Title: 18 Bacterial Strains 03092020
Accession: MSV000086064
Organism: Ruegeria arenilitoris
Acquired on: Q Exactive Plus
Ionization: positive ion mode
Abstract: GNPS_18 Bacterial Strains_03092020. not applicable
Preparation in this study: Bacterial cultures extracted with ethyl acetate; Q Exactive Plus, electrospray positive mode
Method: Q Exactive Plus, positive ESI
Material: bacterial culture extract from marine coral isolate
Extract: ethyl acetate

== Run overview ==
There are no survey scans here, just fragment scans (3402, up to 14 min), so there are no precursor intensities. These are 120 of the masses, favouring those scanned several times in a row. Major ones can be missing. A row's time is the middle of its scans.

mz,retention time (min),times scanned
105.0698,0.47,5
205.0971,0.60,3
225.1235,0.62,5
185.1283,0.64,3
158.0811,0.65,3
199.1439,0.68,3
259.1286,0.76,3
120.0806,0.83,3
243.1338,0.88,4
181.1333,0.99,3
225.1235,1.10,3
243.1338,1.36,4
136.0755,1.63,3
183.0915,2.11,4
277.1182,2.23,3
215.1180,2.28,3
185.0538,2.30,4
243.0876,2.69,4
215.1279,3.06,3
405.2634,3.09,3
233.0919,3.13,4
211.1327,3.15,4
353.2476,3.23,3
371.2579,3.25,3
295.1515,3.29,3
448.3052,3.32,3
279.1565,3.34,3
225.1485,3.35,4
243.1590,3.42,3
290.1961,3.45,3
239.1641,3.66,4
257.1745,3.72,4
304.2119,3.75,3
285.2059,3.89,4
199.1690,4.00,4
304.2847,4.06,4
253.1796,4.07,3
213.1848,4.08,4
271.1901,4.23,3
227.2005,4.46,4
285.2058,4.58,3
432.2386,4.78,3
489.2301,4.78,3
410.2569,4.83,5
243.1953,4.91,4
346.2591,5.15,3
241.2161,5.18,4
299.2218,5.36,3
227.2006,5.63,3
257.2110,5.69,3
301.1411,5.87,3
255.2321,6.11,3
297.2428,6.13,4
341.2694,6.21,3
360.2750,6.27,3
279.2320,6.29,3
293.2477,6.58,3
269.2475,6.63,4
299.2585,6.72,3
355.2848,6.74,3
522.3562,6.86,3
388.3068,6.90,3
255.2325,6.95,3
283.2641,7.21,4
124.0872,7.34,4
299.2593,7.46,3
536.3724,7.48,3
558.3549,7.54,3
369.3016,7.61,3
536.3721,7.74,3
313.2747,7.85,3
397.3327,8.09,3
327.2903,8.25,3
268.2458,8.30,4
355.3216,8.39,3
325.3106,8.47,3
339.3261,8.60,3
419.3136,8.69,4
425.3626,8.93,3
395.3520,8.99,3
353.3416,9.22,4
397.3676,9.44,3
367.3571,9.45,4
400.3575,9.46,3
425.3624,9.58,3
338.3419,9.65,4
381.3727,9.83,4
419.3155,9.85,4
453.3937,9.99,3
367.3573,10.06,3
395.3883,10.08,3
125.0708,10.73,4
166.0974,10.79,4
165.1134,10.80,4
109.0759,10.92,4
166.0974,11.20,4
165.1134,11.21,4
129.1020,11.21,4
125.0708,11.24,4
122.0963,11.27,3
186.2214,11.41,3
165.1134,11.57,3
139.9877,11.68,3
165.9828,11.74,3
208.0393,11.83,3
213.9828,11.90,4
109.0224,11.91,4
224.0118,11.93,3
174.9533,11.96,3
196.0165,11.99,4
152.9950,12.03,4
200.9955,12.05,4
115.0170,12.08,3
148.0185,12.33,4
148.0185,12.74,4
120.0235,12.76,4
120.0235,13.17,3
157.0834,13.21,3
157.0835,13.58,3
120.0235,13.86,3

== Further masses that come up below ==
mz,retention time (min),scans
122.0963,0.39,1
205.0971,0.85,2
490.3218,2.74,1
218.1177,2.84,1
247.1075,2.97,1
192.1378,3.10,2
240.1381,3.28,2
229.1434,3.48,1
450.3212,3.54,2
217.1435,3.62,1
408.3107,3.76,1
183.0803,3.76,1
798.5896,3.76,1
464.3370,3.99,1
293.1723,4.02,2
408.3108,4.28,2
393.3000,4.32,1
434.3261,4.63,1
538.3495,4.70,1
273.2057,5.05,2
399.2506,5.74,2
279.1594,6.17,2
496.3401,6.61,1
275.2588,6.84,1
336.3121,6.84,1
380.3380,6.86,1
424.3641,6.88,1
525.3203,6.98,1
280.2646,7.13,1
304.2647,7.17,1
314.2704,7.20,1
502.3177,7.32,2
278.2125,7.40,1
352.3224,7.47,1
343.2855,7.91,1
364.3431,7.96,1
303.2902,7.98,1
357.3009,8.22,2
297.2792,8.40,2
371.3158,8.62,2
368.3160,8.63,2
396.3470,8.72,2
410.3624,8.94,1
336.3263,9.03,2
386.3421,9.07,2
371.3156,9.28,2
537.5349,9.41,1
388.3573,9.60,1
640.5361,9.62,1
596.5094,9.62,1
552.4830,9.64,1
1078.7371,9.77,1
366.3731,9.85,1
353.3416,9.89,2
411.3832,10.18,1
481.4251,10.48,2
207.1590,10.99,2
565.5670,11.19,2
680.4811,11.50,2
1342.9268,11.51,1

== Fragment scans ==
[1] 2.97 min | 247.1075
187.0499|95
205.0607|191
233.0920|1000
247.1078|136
Likely CCn1cc(C(=O)OC)c(=O)c2ccc(C)nc21 (C13H14N2O3, [M+H]+). Estimated probability 0.75.
Assigned peaks: 187.0499 C10H7N2O2+ (loss of C3H8O) | 205.0607 C10H9N2O3+ (loss of C3H6) | 233.0920 C12H13N2O3+ (loss of CH2) | 247.1078 C13H15N2O3+ (precursor)
Ranked candidates for C13H14N2O3 [M+H]+: CCn1cc(C(=O)OC)c(=O)c2ccc(C)nc21 75% | not listed 25%

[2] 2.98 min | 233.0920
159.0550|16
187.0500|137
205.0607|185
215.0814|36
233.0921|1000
C12H12N2O3, seen as [M+H]+; assigned to nalidixic acid, CCn1cc(C(=O)O)c(=O)c2ccc(C)nc21. Estimated probability 0.93. Class: Diazanaphthalenes.
Assigned peaks: 159.0550 C9H7N2O+ (loss of C3H6O2) | 187.0500 C10H7N2O2+ (loss of C2H6O) | 205.0607 C10H9N2O3+ (loss of C2H4) | 215.0814 C12H11N2O2+ (loss of H2O) | 233.0921 C12H13N2O3+ (precursor)
Ranked candidates for C12H12N2O3 [M+H]+: nalidixic acid, CCn1cc(C(=O)O)c(=O)c2ccc(C)nc21 93% | not listed 7%

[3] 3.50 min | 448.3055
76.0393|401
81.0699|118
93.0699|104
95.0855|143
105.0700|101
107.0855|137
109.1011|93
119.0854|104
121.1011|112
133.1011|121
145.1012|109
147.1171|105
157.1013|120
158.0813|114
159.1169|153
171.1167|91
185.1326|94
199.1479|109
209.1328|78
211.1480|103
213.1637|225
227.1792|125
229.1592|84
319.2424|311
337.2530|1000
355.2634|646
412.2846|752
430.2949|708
Level 2: glycocholic acid | C26H43NO6 | [M+H-H2O]+ | CC(CCC(O)=NCC(=O)O)C1CCC2C3C(O)CC4CC(O)CCC4(C)C3CC(O)C12C The spectrum does not separate it from glycohyocholic acid (CC(CCC(=O)NCC(=O)O)C1CCC2C3C(O)C(O)C4CC(O)CCC4(C)C3CCC12C). Belongs to Steroids and steroid derivatives.
Assigned peaks: 76.0393 C2H6NO2+ | 81.0699 C6H9+ | 93.0699 C7H9+ | 95.0855 C7H11+ | 105.0700 C8H9+ | 107.0855 C8H11+ | 109.1011 C8H13+ | 119.0854 C9H11+ | 121.1011 C9H13+ | 133.1011 C10H13+ | 145.1012 C11H13+ | 147.1171 C11H15+ | 157.1013 C12H13+ | 158.0813 C7H12NO3+ | 159.1169 C12H15+ | 171.1167 C13H15+ | 185.1326 C14H17+ | 199.1479 C15H19+ | 209.1328 C16H17+ | 211.1480 C16H19+ | 213.1637 C16H21+ | 227.1792 C17H23+ | 229.1592 C16H21O+ | 319.2424 C24H31+ | 337.2530 C24H33O+ | 355.2634 C24H35O2+ (loss of C2H7NO3) | 412.2846 C26H38NO3+ (loss of 2 H2O) | 430.2949 C26H40NO4+ (loss of H2O)

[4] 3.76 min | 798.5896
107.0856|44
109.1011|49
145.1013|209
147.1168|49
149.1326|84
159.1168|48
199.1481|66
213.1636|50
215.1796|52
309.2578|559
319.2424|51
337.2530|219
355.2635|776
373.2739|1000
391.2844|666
Likely 12-Ketolithocholic acid, CC(CCC(=O)O)C1CCC2C3CCC4CC(O)CCC4(C)C3CC(=O)C12C or a close isomer (C24H38O4, [2M+NH4]+). Estimated probability 0.78. Class: Steroids and steroid derivatives. Another ion of the same compound would help confirm this.
Assigned peaks: 107.0856 C8H11+ | 109.1011 C8H13+ | 145.1013 C11H13+ | 147.1168 C11H15+ | 149.1326 C11H17+ | 159.1168 C12H15+ | 199.1481 C15H19+ | 213.1636 C16H21+ | 215.1796 C16H23+ | 309.2578 C23H33+ | 319.2424 C24H31+ | 337.2530 C24H33O+ | 355.2635 C24H35O2+ | 373.2739 C24H37O3+ | 391.2844 C24H39O4+

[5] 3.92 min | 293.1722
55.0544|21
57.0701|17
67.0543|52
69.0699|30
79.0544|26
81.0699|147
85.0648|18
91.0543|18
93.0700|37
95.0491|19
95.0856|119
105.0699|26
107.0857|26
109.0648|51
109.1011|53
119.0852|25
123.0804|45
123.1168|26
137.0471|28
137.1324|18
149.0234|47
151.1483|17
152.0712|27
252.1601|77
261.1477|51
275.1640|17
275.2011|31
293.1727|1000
Tentatively the lipid FA 14:2;O2 methyl ester (C15H26O4, [M+Na]+). Estimated probability 0.56.
Assigned peaks: 55.0544 C4H7+ | 57.0701 C4H9+ | 67.0543 C5H7+ | 69.0699 C5H9+ | 79.0544 C6H7+ | 81.0699 C6H9+ | 85.0648 C5H9O+ | 91.0543 C7H7+ | 93.0700 C7H9+ | 95.0491 C6H7O+ | 95.0856 C7H11+ | 105.0699 C8H9+ | 107.0857 C8H11+ | 109.0648 C7H9O+ | 109.1011 C8H13+ | 119.0852 C9H11+ | 123.0804 C8H11O+ | 123.1168 C9H15+ | 137.1324 C10H17+ | 151.1483 C11H19+ | 293.1727 C15H26NaO4+ (precursor)

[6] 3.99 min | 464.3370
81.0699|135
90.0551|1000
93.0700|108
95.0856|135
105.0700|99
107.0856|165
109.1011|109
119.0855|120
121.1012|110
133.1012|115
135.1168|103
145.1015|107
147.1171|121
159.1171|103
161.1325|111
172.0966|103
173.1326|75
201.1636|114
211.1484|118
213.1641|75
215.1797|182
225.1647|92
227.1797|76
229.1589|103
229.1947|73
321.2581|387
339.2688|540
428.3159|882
Putatively Ala-DCA (C27H45NO5, [M+H]+): CC(NC(=O)CCC(C)C1CCC2C3CCC4CC(O)CCC4(C)C3CC(O)C12C)C(=O)O The isomer Alanine conjugated chenodeoxycholic acid (CC(NC(=O)CCC(C)C1CCC2C3C(O)CC4CC(O)CCC4(C)C3CCC12C)C(=O)O) fits about as well.
Assigned peaks: 81.0699 C6H9+ | 90.0551 C3H8NO2+ | 93.0700 C7H9+ | 95.0856 C7H11+ | 105.0700 C8H9+ | 107.0856 C8H11+ | 109.1011 C8H13+ | 119.0855 C9H11+ | 121.1012 C9H13+ | 133.1012 C10H13+ | 135.1168 C10H15+ | 145.1015 C11H13+ | 147.1171 C11H15+ | 159.1171 C12H15+ | 161.1325 C12H17+ | 172.0966 C8H14NO3+ | 173.1326 C13H17+ | 201.1636 C15H21+ | 211.1484 C16H19+ | 213.1641 C16H21+ | 215.1797 C16H23+ | 225.1647 C17H21+ | 227.1797 C17H23+ | 229.1589 C16H21O+ | 229.1947 C17H25+ | 321.2581 C24H33+ | 339.2688 C24H35O+ | 428.3159 C27H42NO3+ (loss of 2 H2O)

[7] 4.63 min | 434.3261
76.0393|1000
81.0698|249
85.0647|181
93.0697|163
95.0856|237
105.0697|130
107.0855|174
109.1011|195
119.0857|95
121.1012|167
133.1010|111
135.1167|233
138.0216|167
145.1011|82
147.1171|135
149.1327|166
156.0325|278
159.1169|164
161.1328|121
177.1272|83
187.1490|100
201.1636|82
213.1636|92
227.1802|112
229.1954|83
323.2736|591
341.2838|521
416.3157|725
Putatively Glycolithocholic acid (C26H43NO4, [M+H]+): CC(CCC(=O)NCC(=O)O)C1CCC2C3CCC4CC(O)CCC4(C)C3CCC12C. (Lipids and lipid-like molecules / Steroids and steroid derivatives).
Assigned peaks: 76.0393 C2H6NO2+ | 81.0698 C6H9+ | 85.0647 C5H9O+ | 93.0697 C7H9+ | 95.0856 C7H11+ | 105.0697 C8H9+ | 107.0855 C8H11+ | 109.1011 C8H13+ | 119.0857 C9H11+ | 121.1012 C9H13+ | 133.1010 C10H13+ | 135.1167 C10H15+ | 145.1011 C11H13+ | 147.1171 C11H15+ | 149.1327 C11H17+ | 159.1169 C12H15+ | 161.1328 C12H17+ | 187.1490 C14H19+ | 201.1636 C15H21+ | 213.1636 C16H21+ | 227.1802 C17H23+ | 323.2736 C24H35+ | 341.2838 C24H37O+ (loss of C2H7NO3) | 416.3157 C26H42NO3+ (loss of H2O)

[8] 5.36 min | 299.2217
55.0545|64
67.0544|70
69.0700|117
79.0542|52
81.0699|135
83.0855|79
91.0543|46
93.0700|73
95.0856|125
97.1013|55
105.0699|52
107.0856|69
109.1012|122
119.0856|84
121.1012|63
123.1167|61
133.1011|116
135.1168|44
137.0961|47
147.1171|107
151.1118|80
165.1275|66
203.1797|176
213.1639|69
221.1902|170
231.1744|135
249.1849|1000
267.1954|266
Tentatively the lipid FA 16:2;O2 methyl ester (C17H30O4, [M+H]+). Estimated probability 0.55.
Assigned peaks: 55.0545 C4H7+ | 67.0544 C5H7+ | 69.0700 C5H9+ | 79.0542 C6H7+ | 81.0699 C6H9+ | 83.0855 C6H11+ | 91.0543 C7H7+ | 93.0700 C7H9+ | 95.0856 C7H11+ | 97.1013 C7H13+ | 105.0699 C8H9+ | 107.0856 C8H11+ | 109.1012 C8H13+ | 119.0856 C9H11+ | 121.1012 C9H13+ | 123.1167 C9H15+ | 133.1011 C10H13+ | 135.1168 C10H15+ | 137.0961 C9H13O+ | 147.1171 C11H15+ | 151.1118 C10H15O+ | 165.1275 C11H17O+ | 203.1797 C15H23+ | 213.1639 C16H21+ | 221.1902 C15H25O+ (loss of C2H6O3) | 231.1744 C16H23O+ | 249.1849 C16H25O2+ | 267.1954 C16H27O3+ (loss of CH4O)

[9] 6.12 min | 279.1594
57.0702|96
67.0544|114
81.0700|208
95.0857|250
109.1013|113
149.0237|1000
Formula C16H22O4, ion [M+H]+. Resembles Dibutyl phthalate (C(CCC)OC(=O)c1ccccc1C(=O)OCCCC) but not peak for peak; possibly an isomer. Belongs to Benzenoids > Benzene and substituted derivatives.
Assigned peaks: 57.0702 C4H9+ | 67.0544 C5H7+ | 81.0700 C6H9+ | 95.0857 C7H11+ | 109.1013 C8H13+ | 149.0237 C8H5O3+

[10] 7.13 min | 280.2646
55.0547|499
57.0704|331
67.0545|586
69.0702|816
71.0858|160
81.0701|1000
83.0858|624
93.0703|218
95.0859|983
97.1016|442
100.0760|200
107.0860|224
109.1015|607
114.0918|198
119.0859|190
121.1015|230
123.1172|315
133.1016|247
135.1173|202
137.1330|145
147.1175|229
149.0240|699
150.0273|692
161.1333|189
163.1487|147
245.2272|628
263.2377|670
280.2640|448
Tentatively the lipid FA 18:2 amide (C18H33NO, [M+H]+). Estimated probability 0.66.
Assigned peaks: 55.0547 C4H7+ | 57.0704 C4H9+ | 67.0545 C5H7+ | 69.0702 C5H9+ | 71.0858 C5H11+ | 81.0701 C6H9+ | 83.0858 C6H11+ | 93.0703 C7H9+ | 95.0859 C7H11+ | 97.1016 C7H13+ | 100.0760 C5H10NO+ | 107.0860 C8H11+ | 109.1015 C8H13+ | 114.0918 C6H12NO+ | 119.0859 C9H11+ | 121.1015 C9H13+ | 123.1172 C9H15+ | 133.1016 C10H13+ | 135.1173 C10H15+ | 137.1330 C10H17+ | 147.1175 C11H15+ | 163.1487 C12H19+ | 245.2272 C18H29+ (loss of H2O + NH3) | 263.2377 C18H31O+ (loss of NH3) | 280.2640 C18H34NO+ (precursor)

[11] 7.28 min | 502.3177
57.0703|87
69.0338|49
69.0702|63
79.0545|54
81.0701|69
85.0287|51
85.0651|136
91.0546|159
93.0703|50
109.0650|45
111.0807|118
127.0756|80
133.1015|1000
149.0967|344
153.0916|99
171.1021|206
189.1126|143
Likely CCCc1ccc(C2OC(C(O)CO)C3OC(c4ccc(CCC)cc4)OC(CCC)C3O2)cc1 (C29H40O6, [M+NH4]+). Estimated probability 0.81. Class: Benzene and substituted derivatives.
Assigned peaks: 57.0703 C4H9+ | 69.0338 C4H5O+ | 69.0702 C5H9+ | 79.0545 C6H7+ | 81.0701 C6H9+ | 85.0287 C4H5O2+ | 85.0651 C5H9O+ | 91.0546 C7H7+ benzyl/tropylium | 93.0703 C7H9+ | 109.0650 C7H9O+ | 111.0807 C7H11O+ | 127.0756 C7H11O2+ | 133.1015 C10H13+ | 149.0967 C10H13O+ | 153.0916 C9H13O2+ | 171.1021 C9H15O3+ | 189.1126 C9H17O4+
Ranked candidates for C29H40O6 [M+NH4]+: CCCc1ccc(C2OC(C(O)CO)C3OC(c4ccc(CCC)cc4)OC(CCC)C3O2)cc1 81% | not listed 19%

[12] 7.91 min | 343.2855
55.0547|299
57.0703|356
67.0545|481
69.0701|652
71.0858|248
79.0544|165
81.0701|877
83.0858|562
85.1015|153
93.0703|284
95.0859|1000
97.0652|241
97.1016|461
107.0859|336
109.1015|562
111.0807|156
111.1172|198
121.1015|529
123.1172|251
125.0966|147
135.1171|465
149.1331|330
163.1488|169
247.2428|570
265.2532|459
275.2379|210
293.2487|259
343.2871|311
Tentatively Eicosanedioic acid, O=C(O)CCCCCCCCCCCCCCCCCCC(=O)O or a related isomer (C20H38O4, [M+H]+). Estimated probability 0.51.
Assigned peaks: 55.0547 C4H7+ | 57.0703 C4H9+ | 67.0545 C5H7+ | 69.0701 C5H9+ | 71.0858 C5H11+ | 79.0544 C6H7+ | 81.0701 C6H9+ | 83.0858 C6H11+ | 85.1015 C6H13+ | 93.0703 C7H9+ | 95.0859 C7H11+ | 97.0652 C6H9O+ | 97.1016 C7H13+ | 107.0859 C8H11+ | 109.1015 C8H13+ | 111.0807 C7H11O+ | 111.1172 C8H15+ | 121.1015 C9H13+ | 123.1172 C9H15+ | 125.0966 C8H13O+ | 135.1171 C10H15+ | 149.1331 C11H17+ | 163.1488 C12H19+ | 247.2428 C18H31+ | 265.2532 C18H33O+ (loss of C2H6O3) | 275.2379 C19H31O+ | 293.2487 C19H33O2+ | 343.2871 C20H39O4+ (precursor)
Ranked candidates for C20H38O4 [M+H]+: Eicosanedioic acid, O=C(O)CCCCCCCCCCCCCCCCCCC(=O)O 42% | not listed 58%

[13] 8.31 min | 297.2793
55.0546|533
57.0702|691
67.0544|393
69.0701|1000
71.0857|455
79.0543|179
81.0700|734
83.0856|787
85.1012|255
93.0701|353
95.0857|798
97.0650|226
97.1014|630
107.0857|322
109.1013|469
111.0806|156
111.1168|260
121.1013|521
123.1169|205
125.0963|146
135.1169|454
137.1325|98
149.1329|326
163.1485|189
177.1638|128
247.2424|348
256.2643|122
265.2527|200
Tentatively the lipid FA 18:1 methyl ester (C19H36O2, [M+H]+). Estimated probability 0.65.
Assigned peaks: 55.0546 C4H7+ | 57.0702 C4H9+ | 67.0544 C5H7+ | 69.0701 C5H9+ | 71.0857 C5H11+ | 79.0543 C6H7+ | 81.0700 C6H9+ | 83.0856 C6H11+ | 85.1012 C6H13+ | 93.0701 C7H9+ | 95.0857 C7H11+ | 97.0650 C6H9O+ | 97.1014 C7H13+ | 107.0857 C8H11+ | 109.1013 C8H13+ | 111.0806 C7H11O+ | 111.1168 C8H15+ | 121.1013 C9H13+ | 123.1169 C9H15+ | 125.0963 C8H13O+ | 135.1169 C10H15+ | 137.1325 C10H17+ | 149.1329 C11H17+ | 163.1485 C12H19+ | 247.2424 C18H31+ | 265.2527 C18H33O+ (loss of CH4O)

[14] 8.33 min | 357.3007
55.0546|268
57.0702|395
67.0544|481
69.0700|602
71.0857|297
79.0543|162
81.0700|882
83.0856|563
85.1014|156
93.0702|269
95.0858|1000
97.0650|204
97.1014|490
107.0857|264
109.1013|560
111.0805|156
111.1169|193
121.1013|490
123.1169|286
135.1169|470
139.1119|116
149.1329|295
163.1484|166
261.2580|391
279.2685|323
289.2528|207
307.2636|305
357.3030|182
Lipid MG 18:1 (C21H40O4, [M+H]+); chains and positions are not fixed. Estimated probability 0.96.
Assigned peaks: 55.0546 C4H7+ | 57.0702 C4H9+ | 67.0544 C5H7+ | 69.0700 C5H9+ | 71.0857 C5H11+ | 79.0543 C6H7+ | 81.0700 C6H9+ | 83.0856 C6H11+ | 85.1014 C6H13+ | 93.0702 C7H9+ | 95.0858 C7H11+ | 97.0650 C6H9O+ | 97.1014 C7H13+ | 107.0857 C8H11+ | 109.1013 C8H13+ | 111.0805 C7H11O+ | 111.1169 C8H15+ | 121.1013 C9H13+ | 123.1169 C9H15+ | 135.1169 C10H15+ | 139.1119 C9H15O+ | 149.1329 C11H17+ | 163.1484 C12H19+ | 261.2580 C19H33+ | 279.2685 C19H35O+ (loss of C2H6O3) | 289.2528 C20H33O+ | 307.2636 C20H35O2+ | 357.3030 C21H41O4+ (precursor)

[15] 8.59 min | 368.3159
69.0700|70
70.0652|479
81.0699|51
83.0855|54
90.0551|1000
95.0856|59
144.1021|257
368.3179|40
FA 19:1 amide of alanine, C22H41NO3, [M+H]+ (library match). Class: N-acyl amide.
Assigned peaks: 69.0700 C5H9+ | 70.0652 C4H8N+ | 81.0699 C6H9+ | 83.0855 C6H11+ | 90.0551 C3H8NO2+ | 95.0856 C7H11+ | 144.1021 C7H14NO2+ | 368.3179 C22H42NO3+ (precursor)

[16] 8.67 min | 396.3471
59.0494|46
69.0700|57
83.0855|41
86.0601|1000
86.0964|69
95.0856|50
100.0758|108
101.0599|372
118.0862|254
Likely the lipid FA 18:1 amide of aminocaproic acid (C24H45NO3, [M+H]+). Estimated probability 0.77.
Assigned peaks: 59.0494 C3H7O+ | 69.0700 C5H9+ | 83.0855 C6H11+ | 86.0601 C4H8NO+ | 86.0964 C5H12N+ | 95.0856 C7H11+ | 100.0758 C5H10NO+ | 101.0599 C5H9O2+ | 118.0862 C5H12NO2+

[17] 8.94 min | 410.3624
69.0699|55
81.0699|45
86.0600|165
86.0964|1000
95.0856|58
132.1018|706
Tentatively the lipid FA 19:1 amide of leucine (C25H47NO3, [M+H]+). Estimated probability 0.51.
Assigned peaks: 69.0699 C5H9+ | 81.0699 C6H9+ | 86.0600 C4H8NO+ | 86.0964 C5H12N+ | 95.0856 C7H11+ | 132.1018 C6H14NO2+

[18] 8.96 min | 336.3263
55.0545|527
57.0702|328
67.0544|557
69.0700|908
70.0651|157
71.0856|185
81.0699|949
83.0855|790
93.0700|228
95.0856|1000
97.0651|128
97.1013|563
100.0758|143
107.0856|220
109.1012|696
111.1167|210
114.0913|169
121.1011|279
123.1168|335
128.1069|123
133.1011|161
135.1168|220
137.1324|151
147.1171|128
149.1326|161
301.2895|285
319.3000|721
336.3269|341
Tentatively the lipid FA 22:2 amide (C22H41NO, [M+H]+). Estimated probability 0.61.
Assigned peaks: 55.0545 C4H7+ | 57.0702 C4H9+ | 67.0544 C5H7+ | 69.0700 C5H9+ | 70.0651 C4H8N+ | 71.0856 C5H11+ | 81.0699 C6H9+ | 83.0855 C6H11+ | 93.0700 C7H9+ | 95.0856 C7H11+ | 97.0651 C6H9O+ | 97.1013 C7H13+ | 100.0758 C5H10NO+ | 107.0856 C8H11+ | 109.1012 C8H13+ | 111.1167 C8H15+ | 114.0913 C6H12NO+ | 121.1011 C9H13+ | 123.1168 C9H15+ | 128.1069 C7H14NO+ | 133.1011 C10H13+ | 135.1168 C10H15+ | 137.1324 C10H17+ | 147.1171 C11H15+ | 149.1326 C11H17+ | 301.2895 C22H37+ (loss of H2O + NH3) | 319.3000 C22H39O+ (loss of NH3) | 336.3269 C22H42NO+ (precursor)

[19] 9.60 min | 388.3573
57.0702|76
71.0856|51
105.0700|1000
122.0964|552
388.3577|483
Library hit: CCCCCCCCCCCCCCCCCC(=O)NCCc1ccccc1; C26H45NO; [M+H]+. The spectrum does not place double bonds or branches.
Assigned peaks: 57.0702 C4H9+ | 71.0856 C5H11+ | 105.0700 C8H9+ | 122.0964 C8H12N+ | 388.3577 C26H46NO+ (precursor)

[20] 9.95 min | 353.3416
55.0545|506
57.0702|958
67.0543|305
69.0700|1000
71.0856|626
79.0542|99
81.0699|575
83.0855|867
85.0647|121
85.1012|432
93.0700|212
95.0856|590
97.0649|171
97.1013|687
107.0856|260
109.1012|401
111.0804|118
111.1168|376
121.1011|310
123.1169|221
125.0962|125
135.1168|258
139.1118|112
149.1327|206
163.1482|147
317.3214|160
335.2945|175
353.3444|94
Likely the lipid FA 23:1 (C23H44O2, [M+H]+). Estimated probability 0.83.
Assigned peaks: 55.0545 C4H7+ | 57.0702 C4H9+ | 67.0543 C5H7+ | 69.0700 C5H9+ | 71.0856 C5H11+ | 79.0542 C6H7+ | 81.0699 C6H9+ | 83.0855 C6H11+ | 85.0647 C5H9O+ | 85.1012 C6H13+ | 93.0700 C7H9+ | 95.0856 C7H11+ | 97.0649 C6H9O+ | 97.1013 C7H13+ | 107.0856 C8H11+ | 109.1012 C8H13+ | 111.0804 C7H11O+ | 111.1168 C8H15+ | 121.1011 C9H13+ | 123.1169 C9H15+ | 125.0962 C8H13O+ | 135.1168 C10H15+ | 139.1118 C9H15O+ | 149.1327 C11H17+ | 163.1482 C12H19+ | 317.3214 C23H41+ (loss of 2 H2O) | 353.3444 C23H45O2+ (precursor)

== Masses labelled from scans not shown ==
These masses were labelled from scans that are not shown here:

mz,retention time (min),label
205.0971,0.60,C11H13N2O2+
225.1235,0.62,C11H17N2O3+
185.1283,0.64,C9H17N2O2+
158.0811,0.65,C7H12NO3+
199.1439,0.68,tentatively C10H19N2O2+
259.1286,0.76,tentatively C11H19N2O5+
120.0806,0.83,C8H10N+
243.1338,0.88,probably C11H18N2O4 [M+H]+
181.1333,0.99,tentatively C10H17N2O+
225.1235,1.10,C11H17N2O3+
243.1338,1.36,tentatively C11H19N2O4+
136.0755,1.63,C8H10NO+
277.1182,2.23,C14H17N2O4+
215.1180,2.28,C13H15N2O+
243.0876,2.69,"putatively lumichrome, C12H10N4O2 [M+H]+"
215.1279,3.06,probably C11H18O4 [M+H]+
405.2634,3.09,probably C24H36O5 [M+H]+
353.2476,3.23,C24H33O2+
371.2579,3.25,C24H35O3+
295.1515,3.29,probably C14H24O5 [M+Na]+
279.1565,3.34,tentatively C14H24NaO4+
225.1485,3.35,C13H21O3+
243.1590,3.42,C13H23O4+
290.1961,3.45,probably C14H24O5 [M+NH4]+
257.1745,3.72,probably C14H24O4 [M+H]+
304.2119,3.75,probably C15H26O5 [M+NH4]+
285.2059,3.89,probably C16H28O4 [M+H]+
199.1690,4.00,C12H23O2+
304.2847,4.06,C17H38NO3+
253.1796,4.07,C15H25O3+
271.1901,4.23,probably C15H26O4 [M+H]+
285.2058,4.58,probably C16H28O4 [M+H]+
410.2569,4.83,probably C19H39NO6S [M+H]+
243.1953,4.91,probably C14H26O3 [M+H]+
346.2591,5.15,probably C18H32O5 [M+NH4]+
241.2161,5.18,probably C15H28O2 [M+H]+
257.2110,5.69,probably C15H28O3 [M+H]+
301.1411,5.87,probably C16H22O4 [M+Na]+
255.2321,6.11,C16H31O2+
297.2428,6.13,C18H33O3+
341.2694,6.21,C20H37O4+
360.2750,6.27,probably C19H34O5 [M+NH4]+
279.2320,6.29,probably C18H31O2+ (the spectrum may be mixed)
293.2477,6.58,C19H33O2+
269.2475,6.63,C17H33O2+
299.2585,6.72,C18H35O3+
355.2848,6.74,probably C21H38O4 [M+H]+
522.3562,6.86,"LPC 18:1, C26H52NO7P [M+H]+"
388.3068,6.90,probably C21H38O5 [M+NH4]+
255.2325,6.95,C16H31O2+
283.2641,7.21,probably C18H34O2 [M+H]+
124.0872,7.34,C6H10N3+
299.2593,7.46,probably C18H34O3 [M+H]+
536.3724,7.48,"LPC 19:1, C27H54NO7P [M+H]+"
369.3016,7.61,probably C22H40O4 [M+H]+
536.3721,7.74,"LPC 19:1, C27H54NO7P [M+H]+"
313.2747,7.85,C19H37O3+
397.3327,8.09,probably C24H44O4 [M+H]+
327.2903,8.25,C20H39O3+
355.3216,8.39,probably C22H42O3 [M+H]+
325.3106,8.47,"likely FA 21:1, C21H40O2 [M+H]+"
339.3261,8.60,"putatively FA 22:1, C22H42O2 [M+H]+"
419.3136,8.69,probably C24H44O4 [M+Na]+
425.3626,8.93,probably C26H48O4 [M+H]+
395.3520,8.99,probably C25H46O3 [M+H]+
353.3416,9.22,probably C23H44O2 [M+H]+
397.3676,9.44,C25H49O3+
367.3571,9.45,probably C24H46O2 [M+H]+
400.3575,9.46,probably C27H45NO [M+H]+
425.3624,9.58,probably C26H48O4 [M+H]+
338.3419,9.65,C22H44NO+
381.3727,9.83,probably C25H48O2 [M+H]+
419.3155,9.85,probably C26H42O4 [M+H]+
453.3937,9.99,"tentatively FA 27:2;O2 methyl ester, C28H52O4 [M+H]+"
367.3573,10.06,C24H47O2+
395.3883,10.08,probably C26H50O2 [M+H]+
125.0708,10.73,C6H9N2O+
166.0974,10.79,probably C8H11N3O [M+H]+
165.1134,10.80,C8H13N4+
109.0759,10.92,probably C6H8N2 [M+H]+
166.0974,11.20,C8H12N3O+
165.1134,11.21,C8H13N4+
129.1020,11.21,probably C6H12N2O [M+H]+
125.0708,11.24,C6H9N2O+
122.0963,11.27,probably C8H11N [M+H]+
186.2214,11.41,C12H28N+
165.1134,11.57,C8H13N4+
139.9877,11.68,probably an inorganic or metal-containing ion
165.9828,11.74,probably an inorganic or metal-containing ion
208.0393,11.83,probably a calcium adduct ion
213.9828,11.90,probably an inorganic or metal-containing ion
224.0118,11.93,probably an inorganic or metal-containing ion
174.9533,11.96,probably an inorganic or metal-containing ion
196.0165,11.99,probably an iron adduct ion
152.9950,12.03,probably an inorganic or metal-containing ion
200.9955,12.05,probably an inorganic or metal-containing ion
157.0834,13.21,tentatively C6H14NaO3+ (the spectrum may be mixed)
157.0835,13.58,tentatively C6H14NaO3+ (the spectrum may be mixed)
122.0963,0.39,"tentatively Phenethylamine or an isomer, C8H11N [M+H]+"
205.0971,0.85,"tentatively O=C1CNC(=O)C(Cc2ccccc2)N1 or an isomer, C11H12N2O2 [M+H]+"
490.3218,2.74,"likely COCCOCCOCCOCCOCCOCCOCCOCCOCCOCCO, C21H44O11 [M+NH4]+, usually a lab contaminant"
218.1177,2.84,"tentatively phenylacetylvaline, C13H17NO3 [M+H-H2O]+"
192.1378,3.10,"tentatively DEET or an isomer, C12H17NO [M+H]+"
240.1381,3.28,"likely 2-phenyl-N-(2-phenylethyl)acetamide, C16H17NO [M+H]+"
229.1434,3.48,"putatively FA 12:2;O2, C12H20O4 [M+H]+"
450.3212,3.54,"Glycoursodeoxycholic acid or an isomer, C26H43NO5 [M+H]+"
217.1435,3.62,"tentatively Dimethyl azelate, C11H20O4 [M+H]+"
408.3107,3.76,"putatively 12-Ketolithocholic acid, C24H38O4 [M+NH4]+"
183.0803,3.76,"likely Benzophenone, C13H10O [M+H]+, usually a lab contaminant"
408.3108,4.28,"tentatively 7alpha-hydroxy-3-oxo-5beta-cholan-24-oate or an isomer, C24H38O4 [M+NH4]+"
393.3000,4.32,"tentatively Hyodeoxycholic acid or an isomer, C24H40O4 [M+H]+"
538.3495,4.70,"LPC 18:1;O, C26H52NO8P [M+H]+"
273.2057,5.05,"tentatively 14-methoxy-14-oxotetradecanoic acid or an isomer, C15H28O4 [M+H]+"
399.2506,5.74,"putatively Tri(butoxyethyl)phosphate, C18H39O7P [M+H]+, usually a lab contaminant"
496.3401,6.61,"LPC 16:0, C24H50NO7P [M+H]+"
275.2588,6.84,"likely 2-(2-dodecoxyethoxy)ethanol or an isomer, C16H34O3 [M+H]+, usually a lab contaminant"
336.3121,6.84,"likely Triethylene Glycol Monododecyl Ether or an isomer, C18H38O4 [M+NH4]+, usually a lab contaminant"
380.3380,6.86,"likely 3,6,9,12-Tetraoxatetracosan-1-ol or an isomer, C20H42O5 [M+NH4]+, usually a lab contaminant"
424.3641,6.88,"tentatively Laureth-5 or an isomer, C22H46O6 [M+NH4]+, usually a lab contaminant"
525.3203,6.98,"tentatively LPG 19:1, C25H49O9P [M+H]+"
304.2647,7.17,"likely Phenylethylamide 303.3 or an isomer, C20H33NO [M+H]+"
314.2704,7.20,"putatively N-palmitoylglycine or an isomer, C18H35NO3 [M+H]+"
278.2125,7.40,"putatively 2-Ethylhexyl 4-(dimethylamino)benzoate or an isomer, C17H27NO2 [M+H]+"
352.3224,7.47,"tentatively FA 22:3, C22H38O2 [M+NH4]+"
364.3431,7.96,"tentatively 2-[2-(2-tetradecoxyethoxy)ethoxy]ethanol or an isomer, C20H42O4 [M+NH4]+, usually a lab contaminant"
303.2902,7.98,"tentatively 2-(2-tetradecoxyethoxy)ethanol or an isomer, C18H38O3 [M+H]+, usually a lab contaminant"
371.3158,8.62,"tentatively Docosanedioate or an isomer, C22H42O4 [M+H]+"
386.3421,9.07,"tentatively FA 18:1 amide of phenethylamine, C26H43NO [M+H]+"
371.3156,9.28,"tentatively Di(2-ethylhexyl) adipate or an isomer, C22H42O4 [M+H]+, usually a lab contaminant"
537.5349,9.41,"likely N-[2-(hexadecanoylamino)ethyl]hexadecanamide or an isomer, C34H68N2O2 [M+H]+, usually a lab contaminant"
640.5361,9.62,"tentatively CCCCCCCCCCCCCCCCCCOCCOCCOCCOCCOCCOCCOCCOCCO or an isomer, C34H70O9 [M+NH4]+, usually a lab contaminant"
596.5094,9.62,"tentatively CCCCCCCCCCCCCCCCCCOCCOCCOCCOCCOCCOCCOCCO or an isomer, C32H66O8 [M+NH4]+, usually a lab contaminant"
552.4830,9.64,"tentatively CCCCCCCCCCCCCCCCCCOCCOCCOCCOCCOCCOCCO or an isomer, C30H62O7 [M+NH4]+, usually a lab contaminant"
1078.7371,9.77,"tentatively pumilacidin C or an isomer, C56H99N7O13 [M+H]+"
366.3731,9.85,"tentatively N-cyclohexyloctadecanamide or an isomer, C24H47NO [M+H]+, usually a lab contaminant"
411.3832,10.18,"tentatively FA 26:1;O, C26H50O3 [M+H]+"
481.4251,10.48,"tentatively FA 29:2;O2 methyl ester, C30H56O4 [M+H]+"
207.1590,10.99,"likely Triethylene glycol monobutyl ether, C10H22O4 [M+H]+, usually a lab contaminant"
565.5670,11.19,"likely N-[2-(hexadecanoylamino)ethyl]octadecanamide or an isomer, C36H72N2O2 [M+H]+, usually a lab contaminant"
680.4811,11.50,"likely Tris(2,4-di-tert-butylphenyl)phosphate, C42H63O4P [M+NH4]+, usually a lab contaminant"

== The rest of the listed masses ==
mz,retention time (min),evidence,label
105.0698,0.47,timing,probably [M+H-NH3]+ of the molecule that gives 122.0963 (tentatively Phenethylamine or an isomer)
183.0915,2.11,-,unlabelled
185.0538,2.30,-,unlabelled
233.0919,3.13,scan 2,"nalidixic acid, C12H12N2O3 [M+H]+"
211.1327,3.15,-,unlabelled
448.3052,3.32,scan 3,"putatively glycocholic acid or an isomer, C26H43NO6 [M+H-H2O]+"
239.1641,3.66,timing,probably [M+H-H2O]+ of the molecule that gives 257.1745 (C14H24O4)
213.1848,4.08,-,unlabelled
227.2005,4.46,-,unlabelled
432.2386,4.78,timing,probably [M+Na]+ of the molecule that gives 410.2569 (C19H39NO6S)
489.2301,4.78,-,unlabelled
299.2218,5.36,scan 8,"tentatively FA 16:2;O2 methyl ester, C17H30O4 [M+H]+"
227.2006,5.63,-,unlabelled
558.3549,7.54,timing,probably [M+Na]+ of the molecule that gives 536.3724 (LPC 19:1)
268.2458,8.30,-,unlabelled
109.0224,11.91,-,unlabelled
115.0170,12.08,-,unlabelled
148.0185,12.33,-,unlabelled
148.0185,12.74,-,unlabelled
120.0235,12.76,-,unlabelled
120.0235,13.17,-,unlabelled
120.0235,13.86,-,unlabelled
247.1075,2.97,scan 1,"likely CCn1cc(C(=O)OC)c(=O)c2ccc(C)nc21, C13H14N2O3 [M+H]+"
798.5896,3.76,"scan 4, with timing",probably [2M+NH4]+ of the molecule that gives 408.3107 (putatively 12-Ketolithocholic acid)
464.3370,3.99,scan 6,"putatively Ala-DCA or an isomer, C27H45NO5 [M+H]+"
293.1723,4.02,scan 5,"tentatively FA 14:2;O2 methyl ester, C15H26O4 [M+Na]+"
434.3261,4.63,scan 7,"putatively Glycolithocholic acid, C26H43NO4 [M+H]+"
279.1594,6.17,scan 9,"tentatively Dibutyl phthalate or an isomer, C16H22O4 [M+H]+, usually a lab contaminant"
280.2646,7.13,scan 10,"tentatively FA 18:2 amide, C18H33NO [M+H]+"
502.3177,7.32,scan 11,"likely CCCc1ccc(C2OC(C(O)CO)C3OC(c4ccc(CCC)cc4)OC(CCC)C3O2)cc1, C29H40O6 [M+NH4]+"
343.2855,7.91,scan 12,"tentatively Eicosanedioic acid or an isomer, C20H38O4 [M+H]+"
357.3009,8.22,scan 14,"MG 18:1, C21H40O4 [M+H]+"
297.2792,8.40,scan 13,"tentatively FA 18:1 methyl ester, C19H36O2 [M+H]+"
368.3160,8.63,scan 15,"putatively FA 19:1 amide of alanine, C22H41NO3 [M+H]+"
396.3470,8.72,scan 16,"likely FA 18:1 amide of aminocaproic acid, C24H45NO3 [M+H]+, usually a lab contaminant"
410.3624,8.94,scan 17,"tentatively FA 19:1 amide of leucine, C25H47NO3 [M+H]+"
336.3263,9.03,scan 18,"tentatively FA 22:2 amide, C22H41NO [M+H]+, usually a lab contaminant"
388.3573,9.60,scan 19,"putatively CCCCCCCCCCCCCCCCCC(=O)NCCc1ccccc1 or an isomer, C26H45NO [M+H]+"
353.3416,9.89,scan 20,"likely FA 23:1, C23H44O2 [M+H]+"
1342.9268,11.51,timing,"probably [2M+NH4]+ of the molecule that gives 680.4811 (likely Tris(2,4-di-tert-butylphenyl)phosphate), usually a lab contaminant"

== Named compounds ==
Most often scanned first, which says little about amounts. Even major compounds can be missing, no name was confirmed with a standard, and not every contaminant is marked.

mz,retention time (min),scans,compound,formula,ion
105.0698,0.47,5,tentatively Phenethylamine or an isomer,C8H11N,probably [M+H-NH3]+
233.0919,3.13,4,nalidixic acid,C12H12N2O3,[M+H]+
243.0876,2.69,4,putatively lumichrome,C12H10N4O2,[M+H]+
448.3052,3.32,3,putatively glycocholic acid or an isomer,C26H43NO6,[M+H-H2O]+
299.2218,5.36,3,tentatively FA 16:2;O2 methyl ester,C17H30O4,[M+H]+
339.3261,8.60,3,putatively FA 22:1,C22H42O2,[M+H]+
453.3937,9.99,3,tentatively FA 27:2;O2 methyl ester,C28H52O4,[M+H]+
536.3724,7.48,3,LPC 19:1,C27H54NO7P,[M+H]+
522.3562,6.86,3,LPC 18:1,C26H52NO7P,[M+H]+
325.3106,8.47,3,likely FA 21:1,C21H40O2,[M+H]+
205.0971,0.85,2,tentatively O=C1CNC(=O)C(Cc2ccccc2)N1 or an isomer,C11H12N2O2,[M+H]+
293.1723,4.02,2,tentatively FA 14:2;O2 methyl ester,C15H26O4,[M+Na]+
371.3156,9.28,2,"tentatively Di(2-ethylhexyl) adipate or an isomer, usually a lab contaminant",C22H42O4,[M+H]+
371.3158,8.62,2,tentatively Docosanedioate or an isomer,C22H42O4,[M+H]+
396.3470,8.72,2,"likely FA 18:1 amide of aminocaproic acid, usually a lab contaminant",C24H45NO3,[M+H]+
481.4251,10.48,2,tentatively FA 29:2;O2 methyl ester,C30H56O4,[M+H]+
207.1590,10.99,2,"likely Triethylene glycol monobutyl ether, usually a lab contaminant",C10H22O4,[M+H]+
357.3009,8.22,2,MG 18:1,C21H40O4,[M+H]+
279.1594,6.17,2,"tentatively Dibutyl phthalate or an isomer, usually a lab contaminant",C16H22O4,[M+H]+
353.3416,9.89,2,likely FA 23:1,C23H44O2,[M+H]+
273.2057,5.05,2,tentatively 14-methoxy-14-oxotetradecanoic acid or an isomer,C15H28O4,[M+H]+
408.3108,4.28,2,tentatively 7alpha-hydroxy-3-oxo-5beta-cholan-24-oate or an isomer,C24H38O4,[M+NH4]+
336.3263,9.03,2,"tentatively FA 22:2 amide, usually a lab contaminant",C22H41NO,[M+H]+
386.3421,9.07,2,tentatively FA 18:1 amide of phenethylamine,C26H43NO,[M+H]+
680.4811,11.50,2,"likely Tris(2,4-di-tert-butylphenyl)phosphate, usually a lab contaminant",C42H63O4P,[M+NH4]+
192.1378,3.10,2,tentatively DEET or an isomer,C12H17NO,[M+H]+
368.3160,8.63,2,putatively FA 19:1 amide of alanine,C22H41NO3,[M+H]+
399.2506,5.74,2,"putatively Tri(butoxyethyl)phosphate, usually a lab contaminant",C18H39O7P,[M+H]+
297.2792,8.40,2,tentatively FA 18:1 methyl ester,C19H36O2,[M+H]+
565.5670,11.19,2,"likely N-[2-(hexadecanoylamino)ethyl]octadecanamide or an isomer, usually a lab contaminant",C36H72N2O2,[M+H]+
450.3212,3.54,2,Glycoursodeoxycholic acid or an isomer,C26H43NO5,[M+H]+
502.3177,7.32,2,likely CCCc1ccc(C2OC(C(O)CO)C3OC(c4ccc(CCC)cc4)OC(CCC)C3O2)cc1,C29H40O6,[M+NH4]+
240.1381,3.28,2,likely 2-phenyl-N-(2-phenylethyl)acetamide,C16H17NO,[M+H]+
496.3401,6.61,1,LPC 16:0,C24H50NO7P,[M+H]+
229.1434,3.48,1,putatively FA 12:2;O2,C12H20O4,[M+H]+
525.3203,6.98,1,tentatively LPG 19:1,C25H49O9P,[M+H]+
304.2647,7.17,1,likely Phenylethylamide 303.3 or an isomer,C20H33NO,[M+H]+
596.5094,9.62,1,"tentatively CCCCCCCCCCCCCCCCCCOCCOCCOCCOCCOCCOCCOCCO or an isomer, usually a lab contaminant",C32H66O8,[M+NH4]+
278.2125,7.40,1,putatively 2-Ethylhexyl 4-(dimethylamino)benzoate or an isomer,C17H27NO2,[M+H]+
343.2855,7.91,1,tentatively Eicosanedioic acid or an isomer,C20H38O4,[M+H]+
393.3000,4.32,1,tentatively Hyodeoxycholic acid or an isomer,C24H40O4,[M+H]+
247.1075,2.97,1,likely CCn1cc(C(=O)OC)c(=O)c2ccc(C)nc21,C13H14N2O3,[M+H]+
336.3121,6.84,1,"likely Triethylene Glycol Monododecyl Ether or an isomer, usually a lab contaminant",C18H38O4,[M+NH4]+
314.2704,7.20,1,putatively N-palmitoylglycine or an isomer,C18H35NO3,[M+H]+
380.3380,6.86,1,"likely 3,6,9,12-Tetraoxatetracosan-1-ol or an isomer, usually a lab contaminant",C20H42O5,[M+NH4]+
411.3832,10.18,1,tentatively FA 26:1;O,C26H50O3,[M+H]+
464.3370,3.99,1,putatively Ala-DCA or an isomer,C27H45NO5,[M+H]+
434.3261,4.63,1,putatively Glycolithocholic acid,C26H43NO4,[M+H]+
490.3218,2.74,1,"likely COCCOCCOCCOCCOCCOCCOCCOCCOCCOCCO, usually a lab contaminant",C21H44O11,[M+NH4]+
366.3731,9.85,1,"tentatively N-cyclohexyloctadecanamide or an isomer, usually a lab contaminant",C24H47NO,[M+H]+
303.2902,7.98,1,"tentatively 2-(2-tetradecoxyethoxy)ethanol or an isomer, usually a lab contaminant",C18H38O3,[M+H]+
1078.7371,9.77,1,tentatively pumilacidin C or an isomer,C56H99N7O13,[M+H]+
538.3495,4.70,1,LPC 18:1;O,C26H52NO8P,[M+H]+
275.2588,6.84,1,"likely 2-(2-dodecoxyethoxy)ethanol or an isomer, usually a lab contaminant",C16H34O3,[M+H]+
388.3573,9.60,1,putatively CCCCCCCCCCCCCCCCCC(=O)NCCc1ccccc1 or an isomer,C26H45NO,[M+H]+
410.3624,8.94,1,tentatively FA 19:1 amide of leucine,C25H47NO3,[M+H]+
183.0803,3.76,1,"likely Benzophenone, usually a lab contaminant",C13H10O,[M+H]+
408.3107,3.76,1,putatively 12-Ketolithocholic acid,C24H38O4,[M+NH4]+
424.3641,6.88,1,"tentatively Laureth-5 or an isomer, usually a lab contaminant",C22H46O6,[M+NH4]+
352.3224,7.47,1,tentatively FA 22:3,C22H38O2,[M+NH4]+
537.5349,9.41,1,"likely N-[2-(hexadecanoylamino)ethyl]hexadecanamide or an isomer, usually a lab contaminant",C34H68N2O2,[M+H]+
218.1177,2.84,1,tentatively phenylacetylvaline,C13H17NO3,[M+H-H2O]+
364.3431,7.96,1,"tentatively 2-[2-(2-tetradecoxyethoxy)ethoxy]ethanol or an isomer, usually a lab contaminant",C20H42O4,[M+NH4]+
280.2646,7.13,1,tentatively FA 18:2 amide,C18H33NO,[M+H]+
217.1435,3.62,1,tentatively Dimethyl azelate,C11H20O4,[M+H]+
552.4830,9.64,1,"tentatively CCCCCCCCCCCCCCCCCCOCCOCCOCCOCCOCCOCCO or an isomer, usually a lab contaminant",C30H62O7,[M+NH4]+
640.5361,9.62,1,"tentatively CCCCCCCCCCCCCCCCCCOCCOCCOCCOCCOCCOCCOCCOCCO or an isomer, usually a lab contaminant",C34H70O9,[M+NH4]+